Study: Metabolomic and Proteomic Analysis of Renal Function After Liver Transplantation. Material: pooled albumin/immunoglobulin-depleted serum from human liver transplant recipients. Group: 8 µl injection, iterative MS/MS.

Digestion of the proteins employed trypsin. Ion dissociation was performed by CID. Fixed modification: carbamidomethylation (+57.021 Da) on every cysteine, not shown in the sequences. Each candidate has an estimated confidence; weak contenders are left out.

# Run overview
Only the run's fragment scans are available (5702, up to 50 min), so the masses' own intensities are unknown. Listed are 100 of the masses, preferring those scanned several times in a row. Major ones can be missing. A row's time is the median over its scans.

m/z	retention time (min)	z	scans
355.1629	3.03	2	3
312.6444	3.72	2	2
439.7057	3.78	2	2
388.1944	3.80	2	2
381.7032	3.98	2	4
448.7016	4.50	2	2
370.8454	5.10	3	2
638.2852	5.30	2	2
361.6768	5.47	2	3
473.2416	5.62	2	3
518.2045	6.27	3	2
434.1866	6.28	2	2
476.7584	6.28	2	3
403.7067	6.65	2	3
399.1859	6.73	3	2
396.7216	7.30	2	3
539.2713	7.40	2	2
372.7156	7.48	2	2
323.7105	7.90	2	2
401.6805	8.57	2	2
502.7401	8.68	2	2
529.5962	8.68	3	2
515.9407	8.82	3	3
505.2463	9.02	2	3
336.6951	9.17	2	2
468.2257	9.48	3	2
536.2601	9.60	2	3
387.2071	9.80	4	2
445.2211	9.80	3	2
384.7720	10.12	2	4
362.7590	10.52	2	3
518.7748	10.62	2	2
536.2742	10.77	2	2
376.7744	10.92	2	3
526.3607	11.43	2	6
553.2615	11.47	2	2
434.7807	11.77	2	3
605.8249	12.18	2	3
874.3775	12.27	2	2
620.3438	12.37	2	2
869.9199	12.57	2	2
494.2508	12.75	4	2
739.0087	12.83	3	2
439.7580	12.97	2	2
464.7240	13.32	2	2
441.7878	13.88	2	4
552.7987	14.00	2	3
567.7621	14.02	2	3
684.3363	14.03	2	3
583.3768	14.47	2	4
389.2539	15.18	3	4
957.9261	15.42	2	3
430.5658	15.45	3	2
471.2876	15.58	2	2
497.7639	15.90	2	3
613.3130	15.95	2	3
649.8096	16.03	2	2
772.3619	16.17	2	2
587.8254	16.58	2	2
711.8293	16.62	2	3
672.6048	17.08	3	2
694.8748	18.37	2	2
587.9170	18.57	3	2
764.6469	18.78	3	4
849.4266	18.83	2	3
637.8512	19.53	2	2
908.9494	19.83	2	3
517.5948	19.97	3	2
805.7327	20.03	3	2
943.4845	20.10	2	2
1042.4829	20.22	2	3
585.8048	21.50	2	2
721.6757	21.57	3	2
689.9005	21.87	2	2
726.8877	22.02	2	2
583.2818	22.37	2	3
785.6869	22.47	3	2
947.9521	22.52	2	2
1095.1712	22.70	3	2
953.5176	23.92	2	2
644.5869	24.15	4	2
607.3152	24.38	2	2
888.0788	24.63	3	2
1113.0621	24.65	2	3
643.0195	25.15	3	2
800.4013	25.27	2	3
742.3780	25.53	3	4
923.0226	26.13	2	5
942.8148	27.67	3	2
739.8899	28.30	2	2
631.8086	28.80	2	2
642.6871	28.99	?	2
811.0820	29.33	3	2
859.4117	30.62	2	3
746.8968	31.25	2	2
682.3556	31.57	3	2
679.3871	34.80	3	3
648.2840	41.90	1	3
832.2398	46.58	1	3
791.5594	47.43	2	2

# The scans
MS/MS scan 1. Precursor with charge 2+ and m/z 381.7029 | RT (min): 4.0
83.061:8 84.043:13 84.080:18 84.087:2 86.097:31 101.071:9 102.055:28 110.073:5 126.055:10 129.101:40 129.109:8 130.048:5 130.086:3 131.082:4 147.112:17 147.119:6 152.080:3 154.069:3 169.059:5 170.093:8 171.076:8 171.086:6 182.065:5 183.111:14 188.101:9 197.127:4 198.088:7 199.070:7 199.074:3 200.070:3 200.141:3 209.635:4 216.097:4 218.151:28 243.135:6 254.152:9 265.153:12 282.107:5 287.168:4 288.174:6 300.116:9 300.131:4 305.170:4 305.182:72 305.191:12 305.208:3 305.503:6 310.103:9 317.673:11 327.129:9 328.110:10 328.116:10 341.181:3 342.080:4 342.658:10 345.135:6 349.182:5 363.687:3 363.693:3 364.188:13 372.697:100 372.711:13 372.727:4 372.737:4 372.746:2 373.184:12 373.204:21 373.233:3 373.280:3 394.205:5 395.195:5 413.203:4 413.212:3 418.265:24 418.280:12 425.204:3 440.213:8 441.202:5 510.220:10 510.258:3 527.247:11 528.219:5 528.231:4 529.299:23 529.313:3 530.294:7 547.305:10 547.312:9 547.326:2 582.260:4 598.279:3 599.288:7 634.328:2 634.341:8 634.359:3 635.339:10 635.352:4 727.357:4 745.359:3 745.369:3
Peptide candidates:
1. QSELSAK [99%]
Protein: Apolipoprotein C-I (APOC1, P02654)
Peak annotations: y1 +K (147.112), y2 +A (218.151), y3 +S (305.182), y4 +L (418.265), y4++ (209.635), y5 +E (547.312), y6 +S (634.341), y6++ (317.673), b2 +QS (216.097), b3 +E (345.135), y1-H2O (129.101), y1-NH3 (130.086), y3-H2O (287.168), y5-H2O (529.299), y5-H2O++ (265.153), b2-H2O (198.088), b2-NH3 (199.070), b3-H2O (327.129), b3-NH3 (328.116), b4-H2O (440.213), b4-NH3 (441.202), b5-H2O (527.247), b5-NH3 (528.231), b6-H2O (598.279), a1 (101.071), a2 (188.101), precursor-H2O++ (372.697), precursor-NH3++ (373.184), int(EL) (243.135), imm E-H2O (84.043), imm K-NH3 (84.080), imm L/I (86.097), imm E (102.055)

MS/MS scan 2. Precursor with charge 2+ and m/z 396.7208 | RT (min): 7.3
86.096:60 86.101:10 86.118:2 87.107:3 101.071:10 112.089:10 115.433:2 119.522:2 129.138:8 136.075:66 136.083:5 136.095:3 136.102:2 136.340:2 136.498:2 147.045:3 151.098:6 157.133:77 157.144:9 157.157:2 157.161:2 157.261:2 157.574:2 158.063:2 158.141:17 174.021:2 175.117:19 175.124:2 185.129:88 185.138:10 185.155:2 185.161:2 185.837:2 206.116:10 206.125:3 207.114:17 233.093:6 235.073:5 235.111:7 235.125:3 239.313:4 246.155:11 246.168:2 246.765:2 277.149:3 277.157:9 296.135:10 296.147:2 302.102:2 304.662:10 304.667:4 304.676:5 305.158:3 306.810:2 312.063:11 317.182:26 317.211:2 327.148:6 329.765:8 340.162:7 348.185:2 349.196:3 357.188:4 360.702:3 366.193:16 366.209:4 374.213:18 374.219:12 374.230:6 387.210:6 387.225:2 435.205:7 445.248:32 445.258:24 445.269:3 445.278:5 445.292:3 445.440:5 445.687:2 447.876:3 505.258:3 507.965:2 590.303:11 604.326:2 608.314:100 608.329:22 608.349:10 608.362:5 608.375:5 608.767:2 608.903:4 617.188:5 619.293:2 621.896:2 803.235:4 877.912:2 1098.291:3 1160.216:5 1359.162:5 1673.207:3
Peptide candidates:
1. ALYAQAR [95%]
Protein: Inter-alpha-trypsin inhibitor heavy chain H2 (ITIH2, P19823)
Peak annotations: y1 +R (175.117), y2 +A (246.155), y3 +Q (374.213), y4 +A (445.248), y5 +Y (608.314), y5++ (304.662), b2 +AL (185.129), b3 +Y (348.185), y3-NH3 (357.188), y5-NH3++ (296.147), a2 (157.133), imm L/I (86.096), imm Q (101.071), imm Y (136.075)

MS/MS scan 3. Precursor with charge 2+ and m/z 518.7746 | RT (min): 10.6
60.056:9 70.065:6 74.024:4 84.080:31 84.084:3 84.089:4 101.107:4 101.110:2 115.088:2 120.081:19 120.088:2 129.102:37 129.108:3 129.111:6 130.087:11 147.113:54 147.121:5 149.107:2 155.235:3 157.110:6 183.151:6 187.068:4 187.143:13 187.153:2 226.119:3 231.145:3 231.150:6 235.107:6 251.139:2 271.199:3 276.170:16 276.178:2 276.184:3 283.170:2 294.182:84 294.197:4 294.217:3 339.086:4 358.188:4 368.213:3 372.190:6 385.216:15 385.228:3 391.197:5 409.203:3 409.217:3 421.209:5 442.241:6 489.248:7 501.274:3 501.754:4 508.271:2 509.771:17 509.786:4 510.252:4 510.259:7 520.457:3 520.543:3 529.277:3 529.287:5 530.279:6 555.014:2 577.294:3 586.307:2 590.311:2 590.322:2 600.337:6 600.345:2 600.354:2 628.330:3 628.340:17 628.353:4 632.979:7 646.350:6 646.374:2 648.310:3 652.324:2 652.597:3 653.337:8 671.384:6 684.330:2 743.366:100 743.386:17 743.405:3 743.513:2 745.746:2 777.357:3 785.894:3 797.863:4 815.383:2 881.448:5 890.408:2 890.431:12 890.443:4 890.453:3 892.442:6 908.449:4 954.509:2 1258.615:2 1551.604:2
Peptide candidates:
1. RLDGSVDFK [99%]
Protein: Fibrinogen gamma chain (FGG, P02679)
Peak annotations: y1 +K (147.113), y2 +F (294.182), y3 +D (409.203), y4 +V (508.271), y6 +GS (652.324), b3 +RLD (385.216), b4 +G (442.241), b5 +S (529.277), b6 +V (628.340), b7 +D (743.366), b7++ (372.190), b8 +F (890.431), y1-H2O (129.102), y1-NH3 (130.087), y2-H2O (276.170), y3-H2O (391.197), y5-H2O (577.294), a1 (129.111), a5 (501.274), a6 (600.345), precursor-H2O++ (509.771), precursor-NH3++ (510.259), imm K-NH3 (84.080), imm K (101.107), imm F (120.081)

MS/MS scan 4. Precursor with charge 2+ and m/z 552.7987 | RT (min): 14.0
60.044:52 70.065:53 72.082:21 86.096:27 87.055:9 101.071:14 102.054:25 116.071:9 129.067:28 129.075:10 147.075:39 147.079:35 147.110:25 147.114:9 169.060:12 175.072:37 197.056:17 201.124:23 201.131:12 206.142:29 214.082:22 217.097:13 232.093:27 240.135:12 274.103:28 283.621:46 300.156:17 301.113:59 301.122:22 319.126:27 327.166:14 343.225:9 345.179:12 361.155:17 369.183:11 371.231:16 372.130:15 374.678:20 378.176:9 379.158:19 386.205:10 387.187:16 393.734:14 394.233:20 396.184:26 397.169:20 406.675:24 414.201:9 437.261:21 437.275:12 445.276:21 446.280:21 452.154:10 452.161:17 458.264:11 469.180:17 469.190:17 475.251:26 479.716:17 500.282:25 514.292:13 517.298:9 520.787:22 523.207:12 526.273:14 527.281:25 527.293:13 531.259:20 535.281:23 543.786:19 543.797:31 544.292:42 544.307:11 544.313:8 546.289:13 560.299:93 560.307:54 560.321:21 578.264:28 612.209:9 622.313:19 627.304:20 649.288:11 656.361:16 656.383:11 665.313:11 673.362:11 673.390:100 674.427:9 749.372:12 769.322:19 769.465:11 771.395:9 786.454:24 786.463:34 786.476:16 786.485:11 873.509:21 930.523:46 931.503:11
Peptide candidates:
1. EKSSLGNELK [90%]
Protein: Coiled-coil domain-containing protein 110 (CCDC110, Q8TBZ0)
Peak annotations: y1 +K (147.114), y5 (560.307), y6 +L (673.390), b3 +EKS (345.179), y3-H2O (371.231), y6-NH3 (656.361), b2-H2O (240.135), b3-H2O (327.166), b4-H2O (414.201), b5-H2O (527.281), a1 (102.054), precursor-H2O++ (543.797), precursor-NH3++ (544.292), imm S (60.044), imm L/I (86.096), imm N (87.055)

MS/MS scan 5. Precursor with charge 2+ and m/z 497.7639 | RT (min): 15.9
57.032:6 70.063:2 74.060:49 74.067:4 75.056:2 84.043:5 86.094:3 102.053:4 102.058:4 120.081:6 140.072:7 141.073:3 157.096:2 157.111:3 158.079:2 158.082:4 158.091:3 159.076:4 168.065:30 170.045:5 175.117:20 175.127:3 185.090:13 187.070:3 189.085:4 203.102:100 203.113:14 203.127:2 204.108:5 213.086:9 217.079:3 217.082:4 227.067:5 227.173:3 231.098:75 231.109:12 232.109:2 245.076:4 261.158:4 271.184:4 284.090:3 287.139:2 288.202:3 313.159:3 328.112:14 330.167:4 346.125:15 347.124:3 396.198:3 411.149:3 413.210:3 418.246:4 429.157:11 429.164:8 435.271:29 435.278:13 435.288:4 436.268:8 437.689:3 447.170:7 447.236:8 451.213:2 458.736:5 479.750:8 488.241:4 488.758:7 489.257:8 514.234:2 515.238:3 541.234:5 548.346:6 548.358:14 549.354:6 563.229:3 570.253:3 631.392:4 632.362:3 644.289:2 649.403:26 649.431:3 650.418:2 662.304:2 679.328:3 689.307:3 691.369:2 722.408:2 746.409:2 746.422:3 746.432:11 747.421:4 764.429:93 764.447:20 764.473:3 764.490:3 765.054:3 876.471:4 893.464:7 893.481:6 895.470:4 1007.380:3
Peptide candidates:
1. TEDTIFLR [99%]
Protein: Alpha-1-acid glycoprotein 1 (ORM1, P02763) (or a close relative)
Peak annotations: y1 +R (175.117), y2 +L (288.202), y3 +F (435.271), y4 +I (548.358), y5 +T (649.403), y6 +D (764.429), y7 +E (893.464), y7++ (447.236), b2 +TE (231.098), b3 +D (346.125), b4 +T (447.170), y1-NH3 (158.091), y3-NH3 (418.246), y5-H2O (631.392), y6-H2O (746.422), b2-H2O (213.086), b3-H2O (328.112), b4-H2O (429.164), b6-H2O (689.307), a1 (74.060), a2 (203.102), precursor-H2O++ (488.758), precursor-NH3++ (489.257), int(DT-CO) (189.085), int(DT) (217.082), int(ED-H2O) (227.067), int(ED) (245.076), int(IF) (261.158), int(DTI) (330.167), imm L/I (86.094), imm F (120.081), a2 M+1 (204.108)

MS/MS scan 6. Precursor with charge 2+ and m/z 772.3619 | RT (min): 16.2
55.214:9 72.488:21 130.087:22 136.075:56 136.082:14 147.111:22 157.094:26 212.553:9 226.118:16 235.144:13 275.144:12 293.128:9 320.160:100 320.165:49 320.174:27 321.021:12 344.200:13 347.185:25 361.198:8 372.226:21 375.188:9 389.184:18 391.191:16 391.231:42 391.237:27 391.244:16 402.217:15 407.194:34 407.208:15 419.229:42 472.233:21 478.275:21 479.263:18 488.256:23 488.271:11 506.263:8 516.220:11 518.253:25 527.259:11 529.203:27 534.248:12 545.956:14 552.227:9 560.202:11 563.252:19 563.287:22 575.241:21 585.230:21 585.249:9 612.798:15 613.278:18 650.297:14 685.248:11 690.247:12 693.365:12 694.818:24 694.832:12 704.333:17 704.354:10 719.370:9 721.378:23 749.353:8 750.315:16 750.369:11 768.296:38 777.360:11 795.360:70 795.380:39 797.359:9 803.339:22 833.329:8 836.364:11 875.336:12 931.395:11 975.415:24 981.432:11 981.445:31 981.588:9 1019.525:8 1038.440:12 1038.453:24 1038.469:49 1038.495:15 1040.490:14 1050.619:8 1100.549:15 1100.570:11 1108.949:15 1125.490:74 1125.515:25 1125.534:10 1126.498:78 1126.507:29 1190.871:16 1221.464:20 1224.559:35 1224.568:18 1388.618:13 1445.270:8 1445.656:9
Peptide candidates:
1. VGYVSGWGQSDNFK [99%]
Protein: Haptoglobin-related protein (HPR, P00739)
Peak annotations: y1 +K (147.111), y7 (795.360), y8 +W (981.445), y9 +G (1038.469), y10 +S (1125.490), y10++ (563.252), y11 +V (1224.568), y11++ (612.798), b2 +VG (157.094), b3 +Y (320.160), b4 +V (419.229), b5 +S (506.263), b6 +G (563.287), b7 +W (749.353), y1-NH3 (130.087), y3-NH3 (391.191), y7-H2O (777.360), y7-H2O++ (389.184), b5-H2O (488.256), a4 (391.237), int(GYVS) (407.194), imm Y (136.075), y10 M+1 (1126.498)

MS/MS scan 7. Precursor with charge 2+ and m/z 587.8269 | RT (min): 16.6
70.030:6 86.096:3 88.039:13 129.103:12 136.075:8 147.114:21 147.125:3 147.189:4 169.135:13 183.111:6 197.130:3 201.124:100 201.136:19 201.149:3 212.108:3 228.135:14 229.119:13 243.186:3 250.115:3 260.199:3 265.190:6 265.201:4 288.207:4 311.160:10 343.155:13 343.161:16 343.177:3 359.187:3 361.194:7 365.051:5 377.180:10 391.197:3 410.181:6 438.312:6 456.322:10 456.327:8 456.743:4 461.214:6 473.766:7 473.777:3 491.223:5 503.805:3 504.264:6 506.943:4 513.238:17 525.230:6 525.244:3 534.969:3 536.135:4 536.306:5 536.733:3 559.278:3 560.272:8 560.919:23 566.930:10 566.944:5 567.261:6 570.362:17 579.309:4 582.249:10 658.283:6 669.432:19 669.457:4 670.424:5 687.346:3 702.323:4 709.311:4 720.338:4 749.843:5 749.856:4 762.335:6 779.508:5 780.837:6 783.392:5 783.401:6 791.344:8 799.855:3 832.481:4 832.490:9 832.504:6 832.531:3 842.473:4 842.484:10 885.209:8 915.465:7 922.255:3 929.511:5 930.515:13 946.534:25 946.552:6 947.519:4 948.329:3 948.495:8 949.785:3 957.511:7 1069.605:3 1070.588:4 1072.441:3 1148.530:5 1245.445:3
Peptide candidates:
1. DINYVNPVIK [99%]
Protein: Complement C5 (C5, P01031)
Peak annotations: y1 +K (147.114), y2 +I (260.199), y4 +PV (456.322), y5 +N (570.362), y6 +V (669.432), y7 +Y (832.490), y8 +N (946.534), y8++ (473.777), b2 +DI (229.119), b3 +N (343.161), b8 (915.465), y1-H2O (129.103), y4-H2O (438.312), y8-NH3 (929.511), b6-NH3 (702.323), a1 (88.039), a2 (201.124), precursor-NH3++ (579.309), int(INY) (391.197), imm L/I (86.096), imm Y (136.075)

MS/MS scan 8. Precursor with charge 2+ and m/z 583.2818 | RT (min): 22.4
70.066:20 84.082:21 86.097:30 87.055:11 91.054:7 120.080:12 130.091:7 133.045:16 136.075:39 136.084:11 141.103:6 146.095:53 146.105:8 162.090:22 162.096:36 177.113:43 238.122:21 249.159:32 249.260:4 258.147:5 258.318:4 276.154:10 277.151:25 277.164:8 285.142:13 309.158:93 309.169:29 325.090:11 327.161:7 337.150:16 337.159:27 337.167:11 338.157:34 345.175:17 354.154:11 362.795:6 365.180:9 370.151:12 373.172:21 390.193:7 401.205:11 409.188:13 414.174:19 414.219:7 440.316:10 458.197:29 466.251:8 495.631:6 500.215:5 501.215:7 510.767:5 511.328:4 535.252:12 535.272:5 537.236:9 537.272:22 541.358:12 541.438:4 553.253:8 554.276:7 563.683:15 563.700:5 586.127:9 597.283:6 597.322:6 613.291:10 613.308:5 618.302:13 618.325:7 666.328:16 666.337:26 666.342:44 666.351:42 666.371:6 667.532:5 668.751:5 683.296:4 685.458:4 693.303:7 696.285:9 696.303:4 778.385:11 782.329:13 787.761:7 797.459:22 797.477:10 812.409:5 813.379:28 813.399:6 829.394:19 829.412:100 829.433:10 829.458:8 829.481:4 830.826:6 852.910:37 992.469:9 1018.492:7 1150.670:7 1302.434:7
Peptide candidates:
1. [Delta:H(2)C(2)]-FYYIYNEK [85%]
Protein: Complement C3 (C3, P01024)
Peak annotations: y2 +EK (276.154), y3 +N (390.193), y4 +Y (553.253), y5 +I (666.342), y6 +Y (829.412), y7 +Y (992.469), b2 +[Delta:H(2)C(2)]-FY (337.159), b3 +Y (500.215), b4 +I (613.308), y2-H2O (258.147), y3-NH3 (373.172), y4-H2O (535.252), a1 (146.095), a2 (309.158), imm L/I (86.097), imm N (87.055), imm F (120.080), imm Y (136.075)

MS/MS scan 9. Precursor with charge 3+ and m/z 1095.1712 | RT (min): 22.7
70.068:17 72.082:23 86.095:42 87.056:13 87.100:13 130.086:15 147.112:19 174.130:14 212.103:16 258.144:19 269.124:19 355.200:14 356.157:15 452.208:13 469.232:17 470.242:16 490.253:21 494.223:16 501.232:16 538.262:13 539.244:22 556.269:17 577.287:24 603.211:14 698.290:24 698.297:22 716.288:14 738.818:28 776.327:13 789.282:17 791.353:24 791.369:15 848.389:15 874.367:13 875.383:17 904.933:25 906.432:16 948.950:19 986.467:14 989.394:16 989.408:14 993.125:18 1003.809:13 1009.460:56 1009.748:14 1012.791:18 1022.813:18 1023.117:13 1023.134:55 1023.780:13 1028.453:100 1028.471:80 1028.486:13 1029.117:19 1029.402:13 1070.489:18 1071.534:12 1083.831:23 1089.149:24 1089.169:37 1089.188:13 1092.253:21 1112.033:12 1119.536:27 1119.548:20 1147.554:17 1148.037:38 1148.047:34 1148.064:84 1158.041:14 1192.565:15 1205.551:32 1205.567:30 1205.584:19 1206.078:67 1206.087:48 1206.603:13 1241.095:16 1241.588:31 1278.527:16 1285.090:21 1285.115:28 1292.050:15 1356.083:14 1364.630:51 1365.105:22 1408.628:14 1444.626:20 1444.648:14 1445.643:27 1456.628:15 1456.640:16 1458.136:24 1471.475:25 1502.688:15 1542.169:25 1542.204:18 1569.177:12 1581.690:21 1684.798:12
Peptide candidates:
1. SLGPNSCSAN[Deamidated]GPGLYLIHGPNLYCYSDVEK [99%]
Protein: Hemopexin (HPX, P02790)
Peak annotations: y1 +K (147.112), y4 +DVE (490.253), y5 +S (577.287), y12 (1444.648), y13 +H (1581.690), y13++ (791.353), y19++ (1119.548), y20++ +G (1148.064), y21++ +N[Deamidated] (1205.567), y22++ +A (1241.095), y24++ +CS (1364.630), y27+++ +PNS (1009.460), y28++ +G (1542.204), y28+++ (1028.471), b3 +SLG (258.144), b4 +P (355.200), b5 +N (469.232), b6 +S (556.269), b9 +CSA (874.367), b10 +N[Deamidated] (989.394), b19++ (948.950), b23++ (1192.565), b29++ (1569.177), y1-NH3 (130.086), y24-NH3++ (1356.083), y26-NH3++ (1456.640), b5-NH3 (452.208), b6-H2O (538.262), b6-NH3 (539.244), b7-H2O (698.290), b11-NH3 (1029.402), b17-H2O (1684.798), precursor-H2O+++ (1089.169), int(GPG) (212.103), int(GPN) (269.124), int(GPNS) (356.157), imm P (70.068), imm V (72.082), imm L/I (86.095), imm N (87.056), y21++ M+1 (1206.078), y22++ M+1 (1241.588)

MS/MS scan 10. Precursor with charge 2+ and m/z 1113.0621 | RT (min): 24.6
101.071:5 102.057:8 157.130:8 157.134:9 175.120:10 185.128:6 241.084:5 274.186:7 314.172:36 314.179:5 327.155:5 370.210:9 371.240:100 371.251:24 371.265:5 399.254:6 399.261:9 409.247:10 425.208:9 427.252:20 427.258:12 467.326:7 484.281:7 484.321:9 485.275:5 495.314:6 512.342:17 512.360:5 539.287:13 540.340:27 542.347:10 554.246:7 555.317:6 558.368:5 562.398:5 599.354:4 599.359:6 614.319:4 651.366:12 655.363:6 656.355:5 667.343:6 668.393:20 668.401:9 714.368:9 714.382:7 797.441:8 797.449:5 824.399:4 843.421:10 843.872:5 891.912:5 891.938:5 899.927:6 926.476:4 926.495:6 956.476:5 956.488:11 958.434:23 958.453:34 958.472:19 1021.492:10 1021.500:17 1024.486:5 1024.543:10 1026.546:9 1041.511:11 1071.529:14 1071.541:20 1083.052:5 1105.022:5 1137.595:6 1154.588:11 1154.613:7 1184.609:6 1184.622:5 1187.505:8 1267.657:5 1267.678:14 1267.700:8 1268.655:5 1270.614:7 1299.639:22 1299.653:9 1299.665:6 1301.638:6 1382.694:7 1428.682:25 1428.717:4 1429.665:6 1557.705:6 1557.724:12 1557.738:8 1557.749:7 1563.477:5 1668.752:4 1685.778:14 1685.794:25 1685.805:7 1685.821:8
Peptide candidates:
1. ALEILQEEDLIDEDDIPVR [99%]
Protein: Complement C4-B (C4B, P0C0L5) (or a close relative)
Peak annotations: y1 +R (175.120), y2 +V (274.186), y3 +P (371.240), y4 +I (484.321), y5 +D (599.354), y6 +D (714.382), y7 +E (843.421), y8 +D (958.453), y9 +I (1071.529), y10 +L (1184.622), y11 +D (1299.639), y12 +E (1428.682), y13 +E (1557.724), y14 +Q (1685.794), y15++ +L (899.927), y16++ +I (956.476), b2 +AL (185.128), b3 +E (314.172), b4 +I (427.258), b5 +L (540.340), b6 +Q (668.401), b7 +E (797.441), b8 +E (926.476), b9 +D (1041.511), b10 +L (1154.588), b11 +I (1267.678), b12 +D (1382.694), y14-NH3 (1668.752), b4-H2O (409.247), b6-NH3 (651.366), b9-NH3 (1024.486), a2 (157.134), a4 (399.261), a5 (512.342), imm Q (101.071)

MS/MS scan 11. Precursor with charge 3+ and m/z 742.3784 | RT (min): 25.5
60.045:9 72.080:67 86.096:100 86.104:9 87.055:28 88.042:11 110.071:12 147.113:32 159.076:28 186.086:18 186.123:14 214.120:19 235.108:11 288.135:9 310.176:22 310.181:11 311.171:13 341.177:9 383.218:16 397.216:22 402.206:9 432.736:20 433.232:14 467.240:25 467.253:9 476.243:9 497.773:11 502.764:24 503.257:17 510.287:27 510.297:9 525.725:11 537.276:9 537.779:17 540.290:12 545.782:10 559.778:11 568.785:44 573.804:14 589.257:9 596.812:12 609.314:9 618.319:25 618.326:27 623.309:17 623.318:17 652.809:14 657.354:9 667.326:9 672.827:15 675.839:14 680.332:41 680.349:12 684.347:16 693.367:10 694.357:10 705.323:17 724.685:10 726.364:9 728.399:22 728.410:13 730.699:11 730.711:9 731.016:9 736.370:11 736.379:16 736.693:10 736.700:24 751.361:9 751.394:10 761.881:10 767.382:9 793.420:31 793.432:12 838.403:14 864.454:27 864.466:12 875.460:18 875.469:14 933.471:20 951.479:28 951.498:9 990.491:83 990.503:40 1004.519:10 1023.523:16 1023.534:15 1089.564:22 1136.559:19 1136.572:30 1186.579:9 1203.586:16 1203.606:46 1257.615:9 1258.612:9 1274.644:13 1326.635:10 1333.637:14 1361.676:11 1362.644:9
Peptide candidates:
1. GTHVDLGLASANVDFAFSLYK [99%]
Protein: Alpha-1-antichymotrypsin (SERPINA3, P01011)
Peak annotations: y1 +K (147.113), y2 +Y (310.176), y4 +SL (510.297), y5 +F (657.354), y6 +A (728.399), y7 +F (875.469), y8 +D (990.491), y9 +V (1089.564), y10 +N (1203.606), y11 +A (1274.644), y12 +S (1361.676), b2 +GT (159.076), b6 (623.318), b7 +G (680.332), b8 +L (793.420), b8++ (397.216), b9 +A (864.454), b9++ (432.736), b10 +S (951.498), b10++ (476.243), b12 +AN (1136.572), b12++ (568.785), b13++ +V (618.319), b14++ +D (675.839), y10-NH3 (1186.579), y11-NH3 (1257.615), y12-NH3++ (672.827), b10-H2O (933.471), b10-H2O++ (467.240), b11-H2O (1004.519), b11-H2O++ (502.764), b12-H2O++ (559.778), b13-H2O++ (609.314), b14-NH3 (1333.637), b14-NH3++ (667.326), precursor-H2O+++ (736.379), precursor-NH3+++ (736.700), int(AN) (186.086), int(NV-CO) (186.123), int(NV) (214.120), int(FS) (235.108), imm S (60.045), imm V (72.080), imm L/I (86.096), imm N (87.055), imm H (110.071), y11-NH3 M+1 (1258.612)

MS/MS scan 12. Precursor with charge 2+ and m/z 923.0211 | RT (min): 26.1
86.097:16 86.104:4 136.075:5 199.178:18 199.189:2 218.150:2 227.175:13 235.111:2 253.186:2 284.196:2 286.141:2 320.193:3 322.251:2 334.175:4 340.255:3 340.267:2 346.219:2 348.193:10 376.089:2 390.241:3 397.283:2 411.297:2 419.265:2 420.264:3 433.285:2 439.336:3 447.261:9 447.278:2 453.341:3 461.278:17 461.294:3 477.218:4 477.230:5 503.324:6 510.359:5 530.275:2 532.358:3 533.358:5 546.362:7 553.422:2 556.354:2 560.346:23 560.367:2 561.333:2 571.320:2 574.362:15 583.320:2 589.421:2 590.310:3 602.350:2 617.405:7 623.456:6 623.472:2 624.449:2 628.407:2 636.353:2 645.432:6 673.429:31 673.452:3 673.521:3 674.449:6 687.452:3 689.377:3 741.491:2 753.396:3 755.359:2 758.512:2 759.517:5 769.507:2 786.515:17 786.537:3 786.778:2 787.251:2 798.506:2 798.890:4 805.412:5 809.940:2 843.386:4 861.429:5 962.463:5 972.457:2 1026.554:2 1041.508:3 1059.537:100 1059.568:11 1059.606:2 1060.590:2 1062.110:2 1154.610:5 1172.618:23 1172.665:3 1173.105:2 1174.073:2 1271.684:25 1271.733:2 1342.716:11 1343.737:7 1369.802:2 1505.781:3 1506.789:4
Peptide candidates:
1. LLIYAVLPTGDVIGDSAK [99%]
Protein: Alpha-2-macroglobulin (A2M, P01023)
Peak annotations: y2 +AK (218.150), y5 +GDS (477.230), y6 +I (590.310), y7 +V (689.377), y9 +GD (861.429), y10 +T (962.463), y11 +P (1059.537), y11++ (530.275), y12 +L (1172.618), y13 +V (1271.684), y13++ (636.353), y14 +A (1342.716), y15 +Y (1505.781), y15++ (753.396), y16++ +I (809.940), b2 +LL (227.175), b3 +I (340.255), b4 +Y (503.324), b5 +A (574.362), b6 +V (673.429), b7 +L (786.515), y11-H2O (1041.508), y12-H2O (1154.610), b3-H2O (322.251), b5-H2O (556.354), a2 (199.178), a5 (546.362), a6 (645.432), int(AVL) (284.196), int(IGD) (286.141), int(YAV) (334.175), int(IYA) (348.193), int(LIY) (390.241), int(IYAV) (447.261), int(LIYA) (461.278), imm L/I (86.097), imm Y (136.075), y15 M+1 (1506.789)

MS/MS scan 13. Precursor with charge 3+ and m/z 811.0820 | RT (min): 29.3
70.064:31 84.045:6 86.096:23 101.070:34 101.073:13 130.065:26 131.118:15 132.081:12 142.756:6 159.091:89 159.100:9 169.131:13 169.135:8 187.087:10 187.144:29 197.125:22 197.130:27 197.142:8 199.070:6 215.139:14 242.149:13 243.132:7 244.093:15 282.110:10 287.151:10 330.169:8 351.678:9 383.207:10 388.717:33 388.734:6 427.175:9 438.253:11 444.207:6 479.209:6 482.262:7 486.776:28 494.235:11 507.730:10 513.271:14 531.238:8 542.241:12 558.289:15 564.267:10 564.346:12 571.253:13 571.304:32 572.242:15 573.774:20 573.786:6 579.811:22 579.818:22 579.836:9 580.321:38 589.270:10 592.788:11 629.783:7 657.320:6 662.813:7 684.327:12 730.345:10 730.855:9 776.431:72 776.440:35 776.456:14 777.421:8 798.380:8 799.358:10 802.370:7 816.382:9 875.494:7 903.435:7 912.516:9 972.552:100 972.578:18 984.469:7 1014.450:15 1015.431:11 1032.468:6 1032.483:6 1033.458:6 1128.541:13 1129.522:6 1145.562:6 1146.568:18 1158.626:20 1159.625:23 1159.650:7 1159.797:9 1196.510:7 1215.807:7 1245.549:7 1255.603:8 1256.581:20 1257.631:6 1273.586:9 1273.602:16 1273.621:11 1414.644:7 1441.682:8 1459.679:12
Peptide candidates:
1. TIDQMLNSELQWPVPDIYLR [99%]
Protein: Apolipoprotein B-100 (APOB, P04114)
Peak annotations: y4 (564.346), y6 +PD (776.431), y6++ (388.717), y7 +V (875.494), y7++ (438.253), y8 +P (972.552), y8++ (486.776), y9 +W (1158.626), y9++ (579.818), b2 +TI (215.139), b3 +D (330.169), b5 +QM (589.270), b7 +LN (816.382), b8 +S (903.435), b9 +E (1032.468), b10 +L (1145.562), b11 +Q (1273.602), b12 +W (1459.679), y9-NH3++ (571.304), b2-H2O (197.130), b5-H2O (571.253), b5-NH3 (572.242), b6-H2O (684.327), b7-H2O (798.380), b7-NH3 (799.358), b9-H2O (1014.450), b9-NH3 (1015.431), b10-NH3 (1128.541), b11-H2O (1255.603), b11-NH3 (1256.581), b12-H2O (1441.682), a2 (187.144), int(LQ) (242.149), int(EL) (243.132), int(DQ) (244.093), int(WPV) (383.207), int(LNSE) (444.207), imm P (70.064), imm E-H2O (84.045), imm L/I (86.096), imm Q (101.070), imm W (159.091), y9 M+1 (1159.625)

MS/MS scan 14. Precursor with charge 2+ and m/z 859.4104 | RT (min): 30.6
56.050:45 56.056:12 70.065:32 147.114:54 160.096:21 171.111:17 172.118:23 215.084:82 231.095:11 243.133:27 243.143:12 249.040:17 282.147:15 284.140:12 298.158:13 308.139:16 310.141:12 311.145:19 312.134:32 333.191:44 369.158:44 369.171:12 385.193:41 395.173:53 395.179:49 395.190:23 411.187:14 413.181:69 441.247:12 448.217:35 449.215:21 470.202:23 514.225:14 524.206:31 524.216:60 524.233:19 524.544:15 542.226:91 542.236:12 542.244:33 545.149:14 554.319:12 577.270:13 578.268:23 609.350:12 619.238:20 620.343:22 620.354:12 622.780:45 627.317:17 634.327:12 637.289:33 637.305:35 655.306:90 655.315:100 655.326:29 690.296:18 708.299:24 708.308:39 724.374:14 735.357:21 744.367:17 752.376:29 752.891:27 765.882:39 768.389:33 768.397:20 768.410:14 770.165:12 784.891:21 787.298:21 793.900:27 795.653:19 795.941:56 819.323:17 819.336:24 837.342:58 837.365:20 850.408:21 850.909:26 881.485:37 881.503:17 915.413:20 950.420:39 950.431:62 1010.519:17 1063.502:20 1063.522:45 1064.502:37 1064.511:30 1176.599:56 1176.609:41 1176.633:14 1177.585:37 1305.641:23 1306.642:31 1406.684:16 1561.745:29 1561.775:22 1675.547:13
Peptide candidates:
1. [Delta:H(2)C(2)]-MGPTELLIEMEDWK [85%]
Protein: Fibrinogen beta chain (FGB, P02675)
Peak annotations: y1 +K (147.114), y2 +W (333.191), y3 +D (448.217), y4 +E (577.270), y5 +M (708.299), y6 +E (837.342), y7 +I (950.431), y8 +L (1063.522), y9 +L (1176.599), y10 +E (1305.641), y11 +T (1406.684), y12++ +P (752.376), b2 +[Delta:H(2)C(2)]-MG (215.084), b3 +P (312.134), b4 +T (413.181), b5 +E (542.226), b6 +L (655.315), b7 +L (768.397), b8 +I (881.485), b9 +E (1010.519), y5-H2O (690.296), y6-H2O (819.336), b4-H2O (395.173), b5-H2O (524.216), b6-H2O (637.305), a3 (284.140), a4 (385.193), a6 (627.317), precursor-H2O++ (850.408), precursor-NH3++ (850.909), int(EL) (243.133), int(PTELL) (554.319), imm P (70.065), y10 M+1 (1306.642)

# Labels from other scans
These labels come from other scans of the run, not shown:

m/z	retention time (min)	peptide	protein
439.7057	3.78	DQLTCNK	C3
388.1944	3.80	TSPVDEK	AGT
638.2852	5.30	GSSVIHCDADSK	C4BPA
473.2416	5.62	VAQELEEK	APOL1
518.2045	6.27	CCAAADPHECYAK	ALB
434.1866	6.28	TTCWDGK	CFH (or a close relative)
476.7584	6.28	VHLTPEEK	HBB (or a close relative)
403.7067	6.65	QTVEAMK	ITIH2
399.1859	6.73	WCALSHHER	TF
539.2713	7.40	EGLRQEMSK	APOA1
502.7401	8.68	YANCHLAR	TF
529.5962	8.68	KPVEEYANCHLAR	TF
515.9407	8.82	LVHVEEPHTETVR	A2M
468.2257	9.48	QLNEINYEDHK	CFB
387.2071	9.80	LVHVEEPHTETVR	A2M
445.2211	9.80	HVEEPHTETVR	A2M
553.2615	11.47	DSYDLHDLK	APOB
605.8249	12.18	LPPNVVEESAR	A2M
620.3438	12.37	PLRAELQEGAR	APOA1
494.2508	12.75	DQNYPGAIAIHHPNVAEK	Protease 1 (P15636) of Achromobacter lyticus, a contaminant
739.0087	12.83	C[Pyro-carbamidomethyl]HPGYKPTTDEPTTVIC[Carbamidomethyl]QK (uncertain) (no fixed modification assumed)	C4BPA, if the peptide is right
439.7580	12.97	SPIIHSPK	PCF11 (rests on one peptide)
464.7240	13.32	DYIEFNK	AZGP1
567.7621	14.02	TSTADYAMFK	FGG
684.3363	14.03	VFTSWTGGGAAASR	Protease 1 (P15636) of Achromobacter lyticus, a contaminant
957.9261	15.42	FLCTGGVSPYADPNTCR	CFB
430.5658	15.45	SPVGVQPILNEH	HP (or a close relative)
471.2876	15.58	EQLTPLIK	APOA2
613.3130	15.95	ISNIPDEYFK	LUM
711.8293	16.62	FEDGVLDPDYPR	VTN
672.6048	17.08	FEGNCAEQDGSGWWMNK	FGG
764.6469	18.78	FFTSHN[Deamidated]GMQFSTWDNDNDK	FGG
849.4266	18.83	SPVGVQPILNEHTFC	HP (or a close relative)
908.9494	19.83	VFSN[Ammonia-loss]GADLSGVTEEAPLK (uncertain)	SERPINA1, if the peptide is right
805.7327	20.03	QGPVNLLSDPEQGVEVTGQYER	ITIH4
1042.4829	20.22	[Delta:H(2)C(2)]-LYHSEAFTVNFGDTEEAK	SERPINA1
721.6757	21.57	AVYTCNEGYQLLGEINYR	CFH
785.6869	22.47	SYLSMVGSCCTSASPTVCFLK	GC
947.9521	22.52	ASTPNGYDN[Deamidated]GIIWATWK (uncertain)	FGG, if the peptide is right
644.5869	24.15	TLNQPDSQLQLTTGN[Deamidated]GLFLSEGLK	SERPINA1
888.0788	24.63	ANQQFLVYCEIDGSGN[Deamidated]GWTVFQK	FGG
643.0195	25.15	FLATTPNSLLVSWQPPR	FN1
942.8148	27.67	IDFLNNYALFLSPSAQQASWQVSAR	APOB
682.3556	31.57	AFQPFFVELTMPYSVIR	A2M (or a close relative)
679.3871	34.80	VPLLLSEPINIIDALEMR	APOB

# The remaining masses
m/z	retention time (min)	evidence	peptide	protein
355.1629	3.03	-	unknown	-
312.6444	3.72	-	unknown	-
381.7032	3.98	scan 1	QSELSAK	APOC1
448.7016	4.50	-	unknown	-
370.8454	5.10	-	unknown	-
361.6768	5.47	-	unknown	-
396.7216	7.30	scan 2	ALYAQAR	ITIH2
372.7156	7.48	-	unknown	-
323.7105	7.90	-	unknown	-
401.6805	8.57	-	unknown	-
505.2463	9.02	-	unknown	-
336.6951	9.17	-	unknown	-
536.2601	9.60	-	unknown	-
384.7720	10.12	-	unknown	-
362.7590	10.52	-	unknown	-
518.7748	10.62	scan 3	RLDGSVDFK	FGG
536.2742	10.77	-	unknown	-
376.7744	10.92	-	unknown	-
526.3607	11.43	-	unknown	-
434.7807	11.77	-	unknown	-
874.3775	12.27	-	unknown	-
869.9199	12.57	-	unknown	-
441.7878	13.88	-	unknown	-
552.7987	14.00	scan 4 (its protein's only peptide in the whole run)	EKSSLGNELK	CCDC110 (rests on one peptide)
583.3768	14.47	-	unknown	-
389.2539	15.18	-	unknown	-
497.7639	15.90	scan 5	TEDTIFLR	ORM1 (or a close relative)
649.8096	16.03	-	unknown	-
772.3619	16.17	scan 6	VGYVSGWGQSDNFK	HPR
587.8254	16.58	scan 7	DINYVNPVIK	C5
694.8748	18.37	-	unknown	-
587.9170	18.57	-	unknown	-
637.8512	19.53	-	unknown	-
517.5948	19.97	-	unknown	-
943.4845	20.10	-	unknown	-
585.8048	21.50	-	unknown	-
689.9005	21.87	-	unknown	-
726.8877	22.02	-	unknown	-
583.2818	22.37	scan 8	[Delta:H(2)C(2)]-FYYIYNEK	C3
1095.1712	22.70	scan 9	SLGPNSCSAN[Deamidated]GPGLYLIHGPNLYCYSDVEK	HPX
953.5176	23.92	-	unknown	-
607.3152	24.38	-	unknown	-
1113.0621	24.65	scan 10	ALEILQEEDLIDEDDIPVR	C4B (or a close relative)
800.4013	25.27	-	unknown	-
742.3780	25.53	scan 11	GTHVDLGLASANVDFAFSLYK	SERPINA3
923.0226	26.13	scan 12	LLIYAVLPTGDVIGDSAK	A2M
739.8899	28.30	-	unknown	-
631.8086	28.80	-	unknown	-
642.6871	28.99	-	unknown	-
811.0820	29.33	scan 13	TIDQMLNSELQWPVPDIYLR	APOB
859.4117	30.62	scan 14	[Delta:H(2)C(2)]-MGPTELLIEMEDWK	FGB
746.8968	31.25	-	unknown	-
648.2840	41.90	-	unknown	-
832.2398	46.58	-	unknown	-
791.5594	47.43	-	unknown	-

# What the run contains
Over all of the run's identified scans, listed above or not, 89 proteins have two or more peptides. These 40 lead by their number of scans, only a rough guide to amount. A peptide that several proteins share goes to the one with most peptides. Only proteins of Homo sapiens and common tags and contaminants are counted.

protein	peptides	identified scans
Apolipoprotein B-100 (APOB, P04114)	172	219
Complement C3 (C3, P01024)	118	206
Alpha-2-macroglobulin (A2M, P01023)	90	184
Serotransferrin (TF, P02787)	63	128
Alpha-1-antitrypsin (SERPINA1, P01009)	44	113
Complement C4-B (C4B, P0C0L5)	68	104
Fibrinogen gamma chain (FGG, P02679)	41	100
Fibrinogen alpha chain (FGA, P02671)	47	97
Haptoglobin (HP, P00738)	40	95
Fibrinogen beta chain (FGB, P02675)	38	86
Apolipoprotein A-I (APOA1, P02647)	36	71
Complement factor H (CFH, P08603)	42	58
Albumin (ALB, P02768)	35	46
Hemopexin (HPX, P02790)	19	46
Alpha-1-antichymotrypsin (SERPINA3, P01011)	25	45
Ceruloplasmin (CP, P00450)	32	44
Complement factor B (CFB, P00751)	28	39
Vitamin D-binding protein (GC, P02774)	29	38
Antithrombin-III (SERPINC1, P01008)	23	34
Inter-alpha-trypsin inhibitor heavy chain H4 (ITIH4, Q14624)	23	32
Alpha-1-acid glycoprotein 1 (ORM1, P02763)	13	31
Fibronectin (FN1, P02751)	22	30
Kininogen-1 (KNG1, P01042)	20	30
Inter-alpha-trypsin inhibitor heavy chain H2 (ITIH2, P19823)	20	28
Plasma protease C1 inhibitor (SERPING1, P05155)	20	26
Apolipoprotein A-IV (APOA4, P06727)	19	25
Plasminogen (PLG, P00747)	19	24
Beta-2-glycoprotein 1 (APOH, P02749)	13	24
Inter-alpha-trypsin inhibitor heavy chain H1 (ITIH1, P19827)	16	23
Alpha-1B-glycoprotein (A1BG, P04217)	13	23
Complement C5 (C5, P01031)	20	22
C4b-binding protein alpha chain (C4BPA, P04003)	18	22
Prothrombin (F2, P00734)	13	19
Hemoglobin subunit beta (HBB, P68871)	11	18
Leucine-rich alpha-2-glycoprotein (LRG1, P02750)	12	17
Alpha-2-HS-glycoprotein (AHSG, P02765)	10	17
Protein AMBP (AMBP, P02760)	12	16
Angiotensinogen (AGT, P01019)	8	16
Complement component C9 (C9, P02748)	14	15
Apolipoprotein E (APOE, P02649)	13	15